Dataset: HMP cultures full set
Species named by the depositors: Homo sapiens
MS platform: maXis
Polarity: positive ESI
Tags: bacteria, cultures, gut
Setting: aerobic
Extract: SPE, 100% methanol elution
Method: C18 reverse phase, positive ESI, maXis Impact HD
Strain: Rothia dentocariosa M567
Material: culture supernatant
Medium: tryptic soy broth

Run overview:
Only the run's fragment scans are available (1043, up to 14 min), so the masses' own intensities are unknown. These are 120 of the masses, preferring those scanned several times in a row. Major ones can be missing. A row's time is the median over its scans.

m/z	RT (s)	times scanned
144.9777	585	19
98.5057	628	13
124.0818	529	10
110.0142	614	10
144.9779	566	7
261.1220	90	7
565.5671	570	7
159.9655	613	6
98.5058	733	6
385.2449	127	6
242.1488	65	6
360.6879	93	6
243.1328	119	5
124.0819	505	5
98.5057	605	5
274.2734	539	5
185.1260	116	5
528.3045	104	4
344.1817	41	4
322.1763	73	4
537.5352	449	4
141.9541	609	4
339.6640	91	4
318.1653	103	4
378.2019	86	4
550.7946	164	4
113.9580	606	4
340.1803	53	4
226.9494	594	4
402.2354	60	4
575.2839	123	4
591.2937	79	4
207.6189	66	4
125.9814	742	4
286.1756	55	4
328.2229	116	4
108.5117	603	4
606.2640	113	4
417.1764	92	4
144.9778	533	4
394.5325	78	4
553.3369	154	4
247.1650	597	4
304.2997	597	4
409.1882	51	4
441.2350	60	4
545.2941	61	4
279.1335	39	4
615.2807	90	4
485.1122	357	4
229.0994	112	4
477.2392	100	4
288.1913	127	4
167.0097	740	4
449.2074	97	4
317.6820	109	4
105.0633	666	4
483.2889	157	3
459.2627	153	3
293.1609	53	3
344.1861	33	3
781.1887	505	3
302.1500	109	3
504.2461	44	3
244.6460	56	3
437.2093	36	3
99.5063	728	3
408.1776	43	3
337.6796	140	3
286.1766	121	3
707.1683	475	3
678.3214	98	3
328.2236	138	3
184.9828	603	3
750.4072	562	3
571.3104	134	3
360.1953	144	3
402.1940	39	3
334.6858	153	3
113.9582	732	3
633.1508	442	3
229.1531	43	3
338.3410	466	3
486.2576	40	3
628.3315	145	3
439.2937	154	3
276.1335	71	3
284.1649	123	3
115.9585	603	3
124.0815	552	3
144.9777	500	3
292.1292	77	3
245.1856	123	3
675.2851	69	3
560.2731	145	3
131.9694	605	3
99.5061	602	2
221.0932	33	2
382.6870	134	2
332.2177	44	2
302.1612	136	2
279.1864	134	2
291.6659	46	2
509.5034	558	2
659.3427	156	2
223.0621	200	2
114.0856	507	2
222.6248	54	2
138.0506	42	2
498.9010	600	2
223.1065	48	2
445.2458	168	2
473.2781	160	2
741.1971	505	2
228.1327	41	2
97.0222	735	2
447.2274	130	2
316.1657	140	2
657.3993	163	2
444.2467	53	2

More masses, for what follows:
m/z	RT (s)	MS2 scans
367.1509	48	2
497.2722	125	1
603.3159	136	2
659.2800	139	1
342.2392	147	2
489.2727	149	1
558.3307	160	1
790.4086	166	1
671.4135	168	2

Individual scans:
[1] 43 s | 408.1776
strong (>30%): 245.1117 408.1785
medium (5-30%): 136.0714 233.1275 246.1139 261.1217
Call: [M+H]+ of C19H25N3O7; probably Tyr-Pro-Glu, NC(Cc1ccc(O)cc1)C(=O)N1CCCC1C(=O)NC(CCC(=O)O)C(=O)O or a near isomer. Confidence 0.77. Class: Polypeptides.
Annotated peaks: m/z 408.1785 C19H26N3O7+ precursor; m/z 261.1217 C14H17N2O3+; m/z 245.1117 C10H17N2O5+; m/z 233.1275 C13H17N2O2+; m/z 136.0714 C3H10N3O3+

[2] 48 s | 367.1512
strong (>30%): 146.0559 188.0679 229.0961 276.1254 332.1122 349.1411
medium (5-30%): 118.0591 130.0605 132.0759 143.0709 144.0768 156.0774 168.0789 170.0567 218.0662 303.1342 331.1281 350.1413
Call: [M+H]+ of C17H22N2O7; probably 1-beta-D-Glucopyranosyl-L-tryptophan, NC(Cc1cn(C2OC(CO)C(O)C(O)C2O)c2ccccc12)C(=O)O or a near isomer. Confidence 0.83.
Annotated peaks: m/z 349.1411 C17H21N2O6+; m/z 332.1122 C17H18NO6+; m/z 331.1281 C17H19N2O5+; m/z 303.1342 C16H19N2O4+; m/z 229.0961 C13H13N2O2+; m/z 218.0662 C8H12NO6+; m/z 170.0567 C8H10O4+•; m/z 168.0789 C9H12O3+•; m/z 143.0709 C7H11O3+

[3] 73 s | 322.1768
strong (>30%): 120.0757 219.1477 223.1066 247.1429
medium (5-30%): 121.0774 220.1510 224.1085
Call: [M+H]+ of C16H23N3O4; probably Val-Phe-Gly, CC(C)C(N)C(=O)NC(Cc1ccccc1)C(=O)NCC(=O)O or a near isomer. Confidence 0.79.
Annotated peaks: m/z 247.1429 C14H19N2O2+; m/z 223.1066 C11H15N2O3+; m/z 219.1477 C13H19N2O+; m/z 120.0757 C3H10N3O2+

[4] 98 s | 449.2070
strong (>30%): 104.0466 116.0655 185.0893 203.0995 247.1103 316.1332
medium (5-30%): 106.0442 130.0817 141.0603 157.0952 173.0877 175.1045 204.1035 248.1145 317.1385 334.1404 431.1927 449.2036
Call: [M+H]+ of C18H32N4O7S; a weak lead is CSCCC(NC(=O)C(NC(=O)C(N)C(C)O)C(C)O)C(=O)N1CCCC1C(=O)O or something close to it. Confidence 0.58.
Annotated peaks: m/z 449.2036 C18H33N4O7S+ precursor; m/z 431.1927 C18H31N4O6S+; m/z 247.1103 C10H19N2O3S+

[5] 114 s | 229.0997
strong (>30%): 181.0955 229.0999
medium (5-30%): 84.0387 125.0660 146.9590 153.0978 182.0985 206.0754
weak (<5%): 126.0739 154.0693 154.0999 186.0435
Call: [M+H]+ of C10H16N2O2S; a weak lead is cyclo(methionylpropyl), CSCCC1NC(=O)C2CCCN2C1=O or something close to it. This scan alone may not settle the call. Confidence 0.55.
Annotated peaks: m/z 229.0999 C10H17N2O2S+ precursor; m/z 181.0955 C9H13N2O2+; m/z 154.0693 C8H12NS+

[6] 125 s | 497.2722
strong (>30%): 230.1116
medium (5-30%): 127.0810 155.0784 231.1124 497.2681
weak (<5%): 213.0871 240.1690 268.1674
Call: [M+H]+ of C22H36N6O7; a weak lead is CCC(C)C(NC(=O)C1CCCN1C(=O)CN)C(=O)N1CCCC1C(=O)NC(CC(N)=O)C(=O)O or something close to it. Confidence 0.51. Class: Polypeptides.
Annotated peaks: m/z 497.2681 C22H37N6O7+ precursor; m/z 240.1690 C12H22N3O2+
Candidates for C22H36N6O7 [M+H]+, with the chance of each: CCC(C)C(NC(=O)C1CCCN1C(=O)CN)C(=O)N1CCCC1C(=O)NC(CC(N)=O)C(=O)O, p=10%; CCC(C)C(NC(=O)CNC(=O)C1CCCN1)C(=O)N1CCCC1C(=O)NC(CC(N)=O)C(=O)O (in silico), p=3%; other, p=87%

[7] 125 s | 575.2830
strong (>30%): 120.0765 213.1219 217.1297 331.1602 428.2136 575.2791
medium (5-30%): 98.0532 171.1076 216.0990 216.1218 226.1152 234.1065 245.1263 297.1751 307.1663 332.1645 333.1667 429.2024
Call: [M+H]+ of C27H38N6O8; a weak lead is NC(=O)CCC(NC(=O)C1CCCN1C(=O)C1CCCN1C(=O)C(N)Cc1ccccc1)C(=O)NC(CO)C(=O)O or something close to it. Confidence 0.68.
Annotated peaks: m/z 575.2791 C27H39N6O8+ precursor; m/z 331.1602 C13H23N4O6+; m/z 297.1751 C10H25N4O6+; m/z 217.1297 C8H17N4O3+; m/z 216.1218 C10H18NO4+; m/z 213.1219 C10H17N2O3+; m/z 120.0765 C3H10N3O2+

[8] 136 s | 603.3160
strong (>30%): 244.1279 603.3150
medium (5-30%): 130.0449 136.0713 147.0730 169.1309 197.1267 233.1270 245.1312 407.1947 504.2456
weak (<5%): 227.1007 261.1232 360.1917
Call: [M+H]+ of C29H42N6O8; probably CC(C)C(N)C(=O)N1CCCC1C(=O)NC(Cc1ccc(O)cc1)C(=O)N1CCCC1C(=O)NC(CCC(N)=O)C(=O)O or a near isomer. Confidence 0.77.
Annotated peaks: m/z 603.3150 C29H43N6O8+ precursor; m/z 504.2456 C24H34N5O7+; m/z 407.1947 C24H27N2O4+; m/z 360.1917 C19H26N3O4+; m/z 261.1232 C14H17N2O3+; m/z 244.1279 C10H18N3O4+; m/z 233.1270 C13H17N2O2+; m/z 136.0713 C3H10N3O3+

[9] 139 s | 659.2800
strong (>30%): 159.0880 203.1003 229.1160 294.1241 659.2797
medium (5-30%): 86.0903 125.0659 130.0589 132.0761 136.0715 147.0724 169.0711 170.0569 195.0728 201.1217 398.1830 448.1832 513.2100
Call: [M+H]+ of C29H38N8O10; a weak lead is NC(=O)CCC(NC(=O)C(CC(=O)O)NC(=O)C(Cc1c[nH]c2ccccc12)NC(=O)C1CCCN1C(=O)C(N)CC(N)=O)C(=O)O or something close to it. This scan alone may not settle the call. Confidence 0.61.
Annotated peaks: m/z 659.2797 C29H39N8O10+ precursor; m/z 159.0880 C5H11N4O2+; m/z 136.0715 C3H10N3O3+; m/z 132.0761 C4H10N3O2+

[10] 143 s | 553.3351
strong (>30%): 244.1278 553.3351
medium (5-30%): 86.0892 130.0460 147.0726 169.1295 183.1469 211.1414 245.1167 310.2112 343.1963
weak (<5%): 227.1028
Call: [M+H]+ of C26H44N6O7; a weak lead is CC(C)CC(N)C(=O)N1CCCC1C(=O)NC(C(=O)N1CCCC1C(=O)NC(CCC(N)=O)C(=O)O)C(C)C or something close to it. Confidence 0.53.
Annotated peaks: m/z 553.3351 C26H45N6O7+ precursor; m/z 343.1963 C15H27N4O5+; m/z 310.2112 C16H28N3O3+; m/z 245.1167 C15H17O3+; m/z 244.1278 C10H18N3O4+; m/z 211.1414 C9H17N5O+•

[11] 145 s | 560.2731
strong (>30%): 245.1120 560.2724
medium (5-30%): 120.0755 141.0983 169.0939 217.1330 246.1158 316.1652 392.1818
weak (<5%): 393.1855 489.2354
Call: [M+H]+ of C27H37N5O8; probably CC(N)C(=O)N1CCCC1C(=O)NC(Cc1ccccc1)C(=O)N1CCCC1C(=O)NC(CCC(=O)O)C(=O)O or a near isomer. Confidence 0.78.
Annotated peaks: m/z 560.2724 C27H38N5O8+ precursor; m/z 316.1652 C17H22N3O3+; m/z 245.1120 C10H17N2O5+; m/z 217.1330 C13H17N2O+; m/z 120.0755 C3H10N3O2+

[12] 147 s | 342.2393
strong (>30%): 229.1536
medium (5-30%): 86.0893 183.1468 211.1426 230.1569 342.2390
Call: diprotin A, CCC(C)C(N)C(=O)N1CCCC1C(=O)NC(C(=O)O)C(C)CC or a close isomer (C17H31N3O4, [M+H]+). Confidence 0.95.
Annotated peaks: m/z 342.2390 C17H32N3O4+ precursor; m/z 229.1536 C11H21N2O3+; m/z 211.1426 C11H19N2O2+
Candidates for C17H31N3O4 [M+H]+, with the chance of each: diprotin A, CCC(C)C(N)C(=O)N1CCCC1C(=O)NC(C(=O)O)C(C)CC, p=40%; Ile-Pro-Leu, CCC(C)C(N)C(=O)N1CCCC1C(=O)NC(CC(C)C)C(=O)O, p=6%; Leu-Pro-Ile, CCC(C)C(NC(=O)C1CCCN1C(=O)C(N)CC(C)C)C(=O)O, p=5%; other, p=49%

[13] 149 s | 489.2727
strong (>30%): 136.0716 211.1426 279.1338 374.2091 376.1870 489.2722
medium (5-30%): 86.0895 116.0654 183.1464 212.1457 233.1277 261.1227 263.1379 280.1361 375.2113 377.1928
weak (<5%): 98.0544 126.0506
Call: [M+H]+ of C25H36N4O6; a weak lead is CC(C)CC(N)C(=O)N1CCCC1C(=O)NC(Cc1ccc(O)cc1)C(=O)N1CCCC1C(=O)O or something close to it. Confidence 0.52. Class: Polypeptides.
Annotated peaks: m/z 489.2722 C25H37N4O6+ precursor; m/z 279.1338 C14H19N2O4+; m/z 263.1379 C14H19N2O3+; m/z 261.1227 C14H17N2O3+; m/z 233.1277 C13H17N2O2+; m/z 211.1426 C11H19N2O2+; m/z 136.0716 C3H10N3O3+
Candidates for C25H36N4O6 [M+H]+, with the chance of each: CC(C)CC(N)C(=O)N1CCCC1C(=O)NC(Cc1ccc(O)cc1)C(=O)N1CCCC1C(=O)O, p=12%; other, p=88%

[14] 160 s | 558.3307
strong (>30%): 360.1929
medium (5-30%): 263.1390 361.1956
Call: [M+H]+ of C29H43N5O6; probably CC(C)C(N)C(=O)NC(C(=O)N1CCCC1C(=O)N1CCCC1C(=O)NC(Cc1ccccc1)C(=O)O)C(C)C or a near isomer. Confidence 0.78.
Annotated peaks: m/z 360.1929 C19H26N3O4+; m/z 263.1390 C14H19N2O3+

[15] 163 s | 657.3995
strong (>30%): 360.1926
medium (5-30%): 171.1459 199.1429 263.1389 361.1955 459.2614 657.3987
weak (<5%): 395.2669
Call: [M+H]+ of C34H52N6O7; probably CC(C)C(N)C(=O)NC(C(=O)NC(C(=O)N1CCCC1C(=O)N1CCCC1C(=O)NC(Cc1ccccc1)C(=O)O)C(C)C)C(C)C or a near isomer. Confidence 0.72.
Annotated peaks: m/z 657.3987 C34H53N6O7+ precursor; m/z 459.2614 C24H35N4O5+; m/z 263.1389 C14H19N2O3+; m/z 199.1429 C10H19N2O2+

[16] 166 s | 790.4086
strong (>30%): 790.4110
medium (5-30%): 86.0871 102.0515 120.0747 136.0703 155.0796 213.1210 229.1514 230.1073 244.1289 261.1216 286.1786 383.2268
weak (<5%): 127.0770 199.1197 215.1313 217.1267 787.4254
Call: [M+H]+ of C41H55N7O9; probably CCC(C)C(NC(=O)C1CCCN1C(=O)CNC(=O)C1CCCN1C(=O)C(Cc1ccccc1)NC(=O)C1CCCN1C(=O)C(N)Cc1ccc(O)cc1)C(=O)O or a near isomer. Confidence 0.71.
Annotated peaks: m/z 790.4110 C41H56N7O9+ precursor; m/z 261.1216 C14H17N2O3+; m/z 215.1313 C14H17NO+•; m/z 213.1210 C8H15N5O2+•; m/z 155.0796 C5H9N5O+•; m/z 136.0703 C3H10N3O3+

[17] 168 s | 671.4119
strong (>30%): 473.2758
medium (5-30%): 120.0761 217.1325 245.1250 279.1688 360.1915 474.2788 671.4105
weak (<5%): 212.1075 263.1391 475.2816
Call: [M+H]+ of C35H54N6O7; a weak lead is CC(C)CC(NC(=O)C(Cc1ccccc1)NC(=O)C1CCCN1C(=O)C1CCCN1C(=O)C(NC(=O)C(N)C(C)C)C(C)C)C(=O)O or something close to it. Confidence 0.56. Class: Polypeptides.
Annotated peaks: m/z 671.4105 C35H55N6O7+ precursor; m/z 473.2758 C25H37N4O5+; m/z 360.1915 C19H26N3O4+; m/z 279.1688 C15H23N2O3+; m/z 263.1391 C14H19N2O3+; m/z 217.1325 C13H17N2O+; m/z 212.1075 C14H14NO+; m/z 120.0761 C3H10N3O2+

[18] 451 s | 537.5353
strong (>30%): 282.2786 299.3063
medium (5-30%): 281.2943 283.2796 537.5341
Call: [M+H]+ of C34H68N2O2; a weak lead is N-[2-(hexadecanoylamino)ethyl]hexadecanamide, CCCCCCCCCCCCCCCC(=O)NCCNC(=O)CCCCCCCCCCCCCCC or something close to it. Confidence 0.66.
Annotated peaks: m/z 537.5341 C34H69N2O2+ precursor; m/z 299.3063 C18H39N2O+; m/z 282.2786 C18H36NO+; m/z 281.2943 C18H37N2+

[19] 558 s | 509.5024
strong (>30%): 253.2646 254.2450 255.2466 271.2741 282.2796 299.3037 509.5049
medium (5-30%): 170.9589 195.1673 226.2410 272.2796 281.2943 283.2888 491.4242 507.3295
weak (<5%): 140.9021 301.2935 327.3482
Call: [M+H]+ of C32H64N2O2; probably N-[2-(tetradecanoylamino)ethyl]hexadecanamide, CCCCCCCCCCCCCCCC(=O)NCCNC(=O)CCCCCCCCCCCCC or a near isomer. Confidence 0.76.
Annotated peaks: m/z 509.5049 C32H65N2O2+ precursor; m/z 299.3037 C18H39N2O+; m/z 282.2796 C18H36NO+; m/z 281.2943 C18H37N2+; m/z 271.2741 C16H35N2O+; m/z 253.2646 C16H33N2+

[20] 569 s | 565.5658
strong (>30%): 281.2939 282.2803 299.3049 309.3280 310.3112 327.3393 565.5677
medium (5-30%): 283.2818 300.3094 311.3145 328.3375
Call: [M+H]+ of C36H72N2O2; probably N-[2-(hexadecanoylamino)ethyl]octadecanamide, CCCCCCCCCCCCCCCCCC(=O)NCCNC(=O)CCCCCCCCCCCCCCC or a near isomer. This scan alone may not settle the call. Confidence 0.74.
Annotated peaks: m/z 565.5677 C36H73N2O2+ precursor; m/z 310.3112 C20H40NO+; m/z 299.3049 C18H39N2O+; m/z 282.2803 C18H36NO+; m/z 281.2939 C18H37N2+

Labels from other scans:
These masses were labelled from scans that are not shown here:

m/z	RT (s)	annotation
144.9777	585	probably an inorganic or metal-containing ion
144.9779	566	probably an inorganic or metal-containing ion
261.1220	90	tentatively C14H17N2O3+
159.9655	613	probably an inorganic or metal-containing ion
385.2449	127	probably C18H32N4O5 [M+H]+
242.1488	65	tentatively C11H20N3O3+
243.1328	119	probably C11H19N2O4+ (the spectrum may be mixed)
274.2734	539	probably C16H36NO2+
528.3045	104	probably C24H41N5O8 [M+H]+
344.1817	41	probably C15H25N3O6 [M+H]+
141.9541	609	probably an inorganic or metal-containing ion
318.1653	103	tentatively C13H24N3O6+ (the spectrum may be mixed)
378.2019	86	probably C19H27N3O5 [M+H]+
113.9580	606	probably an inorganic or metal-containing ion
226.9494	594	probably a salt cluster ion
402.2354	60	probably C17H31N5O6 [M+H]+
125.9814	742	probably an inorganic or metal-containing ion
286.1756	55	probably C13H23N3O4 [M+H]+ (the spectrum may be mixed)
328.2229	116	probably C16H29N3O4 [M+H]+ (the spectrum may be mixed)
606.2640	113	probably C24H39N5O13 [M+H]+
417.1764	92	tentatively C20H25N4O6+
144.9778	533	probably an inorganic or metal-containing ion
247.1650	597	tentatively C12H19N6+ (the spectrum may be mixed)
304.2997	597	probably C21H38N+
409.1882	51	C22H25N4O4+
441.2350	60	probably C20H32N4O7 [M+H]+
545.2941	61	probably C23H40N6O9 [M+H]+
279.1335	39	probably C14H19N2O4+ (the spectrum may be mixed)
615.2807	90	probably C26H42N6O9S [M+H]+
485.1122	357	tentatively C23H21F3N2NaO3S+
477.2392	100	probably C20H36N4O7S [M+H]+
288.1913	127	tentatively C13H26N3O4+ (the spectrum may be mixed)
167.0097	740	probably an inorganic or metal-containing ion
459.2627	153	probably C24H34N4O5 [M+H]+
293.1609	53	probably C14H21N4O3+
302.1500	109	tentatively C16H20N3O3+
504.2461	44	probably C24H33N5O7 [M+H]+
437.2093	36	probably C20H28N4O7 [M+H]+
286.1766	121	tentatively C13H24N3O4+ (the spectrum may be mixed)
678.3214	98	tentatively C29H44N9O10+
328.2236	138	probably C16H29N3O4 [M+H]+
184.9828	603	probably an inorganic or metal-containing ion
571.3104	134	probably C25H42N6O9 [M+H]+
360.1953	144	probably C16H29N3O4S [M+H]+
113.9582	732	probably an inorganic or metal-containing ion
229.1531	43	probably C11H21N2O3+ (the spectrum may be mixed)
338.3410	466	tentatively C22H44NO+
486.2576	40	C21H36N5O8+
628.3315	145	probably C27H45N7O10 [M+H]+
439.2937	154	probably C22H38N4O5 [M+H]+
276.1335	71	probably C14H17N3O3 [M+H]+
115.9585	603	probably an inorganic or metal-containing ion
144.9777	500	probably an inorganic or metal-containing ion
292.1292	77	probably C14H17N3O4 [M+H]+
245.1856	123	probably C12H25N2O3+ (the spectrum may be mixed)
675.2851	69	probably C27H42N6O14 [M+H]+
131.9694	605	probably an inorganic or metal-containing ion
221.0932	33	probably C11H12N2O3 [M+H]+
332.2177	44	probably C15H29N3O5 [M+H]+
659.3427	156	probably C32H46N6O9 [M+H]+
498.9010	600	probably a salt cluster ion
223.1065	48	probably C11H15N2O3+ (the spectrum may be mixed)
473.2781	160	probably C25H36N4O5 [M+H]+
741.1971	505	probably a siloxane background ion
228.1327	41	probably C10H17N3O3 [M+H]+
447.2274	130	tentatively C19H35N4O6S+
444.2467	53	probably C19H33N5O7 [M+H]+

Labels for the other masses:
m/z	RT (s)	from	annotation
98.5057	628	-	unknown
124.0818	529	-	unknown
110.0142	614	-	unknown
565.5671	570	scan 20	likely N-[2-(hexadecanoylamino)ethyl]octadecanamide or an isomer, C36H72N2O2 [M+H]+, usually a lab contaminant
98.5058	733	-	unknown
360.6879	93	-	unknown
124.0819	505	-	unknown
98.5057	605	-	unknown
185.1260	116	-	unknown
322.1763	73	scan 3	likely Val-Phe-Gly or an isomer, C16H23N3O4 [M+H]+
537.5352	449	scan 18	tentatively N-[2-(hexadecanoylamino)ethyl]hexadecanamide or an isomer, C34H68N2O2 [M+H]+, usually a lab contaminant
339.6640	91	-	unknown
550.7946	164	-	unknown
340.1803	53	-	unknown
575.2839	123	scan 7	tentatively NC(=O)CCC(NC(=O)C1CCCN1C(=O)C1CCCN1C(=O)C(N)Cc1ccccc1)C(=O)NC(CO)C(=O)O or an isomer, C27H38N6O8 [M+H]+
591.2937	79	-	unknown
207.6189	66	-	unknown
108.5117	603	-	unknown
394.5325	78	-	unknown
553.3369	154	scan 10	tentatively CC(C)CC(N)C(=O)N1CCCC1C(=O)NC(C(=O)N1CCCC1C(=O)NC(CCC(N)=O)C(=O)O)C(C)C or an isomer, C26H44N6O7 [M+H]+
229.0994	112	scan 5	tentatively cyclo(methionylpropyl) or an isomer, C10H16N2O2S [M+H]+
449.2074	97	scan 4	tentatively CSCCC(NC(=O)C(NC(=O)C(N)C(C)O)C(C)O)C(=O)N1CCCC1C(=O)O or an isomer, C18H32N4O7S [M+H]+
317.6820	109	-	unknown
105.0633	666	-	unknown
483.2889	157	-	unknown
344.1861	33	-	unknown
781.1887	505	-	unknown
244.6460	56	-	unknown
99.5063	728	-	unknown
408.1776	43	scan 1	likely Tyr-Pro-Glu or an isomer, C19H25N3O7 [M+H]+
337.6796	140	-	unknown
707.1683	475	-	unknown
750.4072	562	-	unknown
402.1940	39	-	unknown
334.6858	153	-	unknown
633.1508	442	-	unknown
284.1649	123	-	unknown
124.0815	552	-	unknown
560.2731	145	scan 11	likely CC(N)C(=O)N1CCCC1C(=O)NC(Cc1ccccc1)C(=O)N1CCCC1C(=O)NC(CCC(=O)O)C(=O)O or an isomer, C27H37N5O8 [M+H]+
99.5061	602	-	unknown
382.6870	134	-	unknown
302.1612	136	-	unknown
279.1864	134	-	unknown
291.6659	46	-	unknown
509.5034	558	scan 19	likely N-[2-(tetradecanoylamino)ethyl]hexadecanamide or an isomer, C32H64N2O2 [M+H]+, usually a lab contaminant
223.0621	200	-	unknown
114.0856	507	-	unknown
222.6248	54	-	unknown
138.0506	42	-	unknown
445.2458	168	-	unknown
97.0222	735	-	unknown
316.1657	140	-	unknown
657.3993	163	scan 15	likely CC(C)C(N)C(=O)NC(C(=O)NC(C(=O)N1CCCC1C(=O)N1CCCC1C(=O)NC(Cc1ccccc1)C(=O)O)C(C)C)C(C)C or an isomer, C34H52N6O7 [M+H]+
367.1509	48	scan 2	likely 1-beta-D-Glucopyranosyl-L-tryptophan or an isomer, C17H22N2O7 [M+H]+
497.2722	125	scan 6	tentatively CCC(C)C(NC(=O)C1CCCN1C(=O)CN)C(=O)N1CCCC1C(=O)NC(CC(N)=O)C(=O)O or an isomer, C22H36N6O7 [M+H]+
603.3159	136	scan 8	likely CC(C)C(N)C(=O)N1CCCC1C(=O)NC(Cc1ccc(O)cc1)C(=O)N1CCCC1C(=O)NC(CCC(N)=O)C(=O)O or an isomer, C29H42N6O8 [M+H]+
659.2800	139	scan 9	tentatively NC(=O)CCC(NC(=O)C(CC(=O)O)NC(=O)C(Cc1c[nH]c2ccccc12)NC(=O)C1CCCN1C(=O)C(N)CC(N)=O)C(=O)O or an isomer, C29H38N8O10 [M+H]+
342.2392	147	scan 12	diprotin A or an isomer, C17H31N3O4 [M+H]+
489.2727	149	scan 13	tentatively CC(C)CC(N)C(=O)N1CCCC1C(=O)NC(Cc1ccc(O)cc1)C(=O)N1CCCC1C(=O)O or an isomer, C25H36N4O6 [M+H]+
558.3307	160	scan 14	likely CC(C)C(N)C(=O)NC(C(=O)N1CCCC1C(=O)N1CCCC1C(=O)NC(Cc1ccccc1)C(=O)O)C(C)C or an isomer, C29H43N5O6 [M+H]+
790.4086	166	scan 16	likely CCC(C)C(NC(=O)C1CCCN1C(=O)CNC(=O)C1CCCN1C(=O)C(Cc1ccccc1)NC(=O)C1CCCN1C(=O)C(N)Cc1ccc(O)cc1)C(=O)O or an isomer, C41H55N7O9 [M+H]+
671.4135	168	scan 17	tentatively CC(C)CC(NC(=O)C(Cc1ccccc1)NC(=O)C1CCCN1C(=O)C1CCCN1C(=O)C(NC(=O)C(N)C(C)C)C(C)C)C(=O)O or an isomer, C35H54N6O7 [M+H]+

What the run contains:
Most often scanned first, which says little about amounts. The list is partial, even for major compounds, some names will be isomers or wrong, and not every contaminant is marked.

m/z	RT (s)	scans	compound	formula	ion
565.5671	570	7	likely N-[2-(hexadecanoylamino)ethyl]octadecanamide or an isomer, usually a lab contaminant	C36H72N2O2	[M+H]+
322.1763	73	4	likely Val-Phe-Gly or an isomer	C16H23N3O4	[M+H]+
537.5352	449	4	tentatively N-[2-(hexadecanoylamino)ethyl]hexadecanamide or an isomer, usually a lab contaminant	C34H68N2O2	[M+H]+
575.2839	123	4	tentatively NC(=O)CCC(NC(=O)C1CCCN1C(=O)C1CCCN1C(=O)C(N)Cc1ccccc1)C(=O)NC(CO)C(=O)O or an isomer	C27H38N6O8	[M+H]+
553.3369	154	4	tentatively CC(C)CC(N)C(=O)N1CCCC1C(=O)NC(C(=O)N1CCCC1C(=O)NC(CCC(N)=O)C(=O)O)C(C)C or an isomer	C26H44N6O7	[M+H]+
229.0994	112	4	tentatively cyclo(methionylpropyl) or an isomer	C10H16N2O2S	[M+H]+
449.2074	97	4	tentatively CSCCC(NC(=O)C(NC(=O)C(N)C(C)O)C(C)O)C(=O)N1CCCC1C(=O)O or an isomer	C18H32N4O7S	[M+H]+
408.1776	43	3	likely Tyr-Pro-Glu or an isomer	C19H25N3O7	[M+H]+
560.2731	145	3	likely CC(N)C(=O)N1CCCC1C(=O)NC(Cc1ccccc1)C(=O)N1CCCC1C(=O)NC(CCC(=O)O)C(=O)O or an isomer	C27H37N5O8	[M+H]+
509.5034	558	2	likely N-[2-(tetradecanoylamino)ethyl]hexadecanamide or an isomer, usually a lab contaminant	C32H64N2O2	[M+H]+
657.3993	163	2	likely CC(C)C(N)C(=O)NC(C(=O)NC(C(=O)N1CCCC1C(=O)N1CCCC1C(=O)NC(Cc1ccccc1)C(=O)O)C(C)C)C(C)C or an isomer	C34H52N6O7	[M+H]+
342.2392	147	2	diprotin A or an isomer	C17H31N3O4	[M+H]+
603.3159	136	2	likely CC(C)C(N)C(=O)N1CCCC1C(=O)NC(Cc1ccc(O)cc1)C(=O)N1CCCC1C(=O)NC(CCC(N)=O)C(=O)O or an isomer	C29H42N6O8	[M+H]+
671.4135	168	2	tentatively CC(C)CC(NC(=O)C(Cc1ccccc1)NC(=O)C1CCCN1C(=O)C1CCCN1C(=O)C(NC(=O)C(N)C(C)C)C(C)C)C(=O)O or an isomer	C35H54N6O7	[M+H]+
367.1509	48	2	likely 1-beta-D-Glucopyranosyl-L-tryptophan or an isomer	C17H22N2O7	[M+H]+
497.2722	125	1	tentatively CCC(C)C(NC(=O)C1CCCN1C(=O)CN)C(=O)N1CCCC1C(=O)NC(CC(N)=O)C(=O)O or an isomer	C22H36N6O7	[M+H]+
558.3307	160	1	likely CC(C)C(N)C(=O)NC(C(=O)N1CCCC1C(=O)N1CCCC1C(=O)NC(Cc1ccccc1)C(=O)O)C(C)C or an isomer	C29H43N5O6	[M+H]+
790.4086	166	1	likely CCC(C)C(NC(=O)C1CCCN1C(=O)CNC(=O)C1CCCN1C(=O)C(Cc1ccccc1)NC(=O)C1CCCN1C(=O)C(N)Cc1ccc(O)cc1)C(=O)O or an isomer	C41H55N7O9	[M+H]+
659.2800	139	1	tentatively NC(=O)CCC(NC(=O)C(CC(=O)O)NC(=O)C(Cc1c[nH]c2ccccc12)NC(=O)C1CCCN1C(=O)C(N)CC(N)=O)C(=O)O or an isomer	C29H38N8O10	[M+H]+
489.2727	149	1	tentatively CC(C)CC(N)C(=O)N1CCCC1C(=O)NC(Cc1ccc(O)cc1)C(=O)N1CCCC1C(=O)O or an isomer	C25H36N4O6	[M+H]+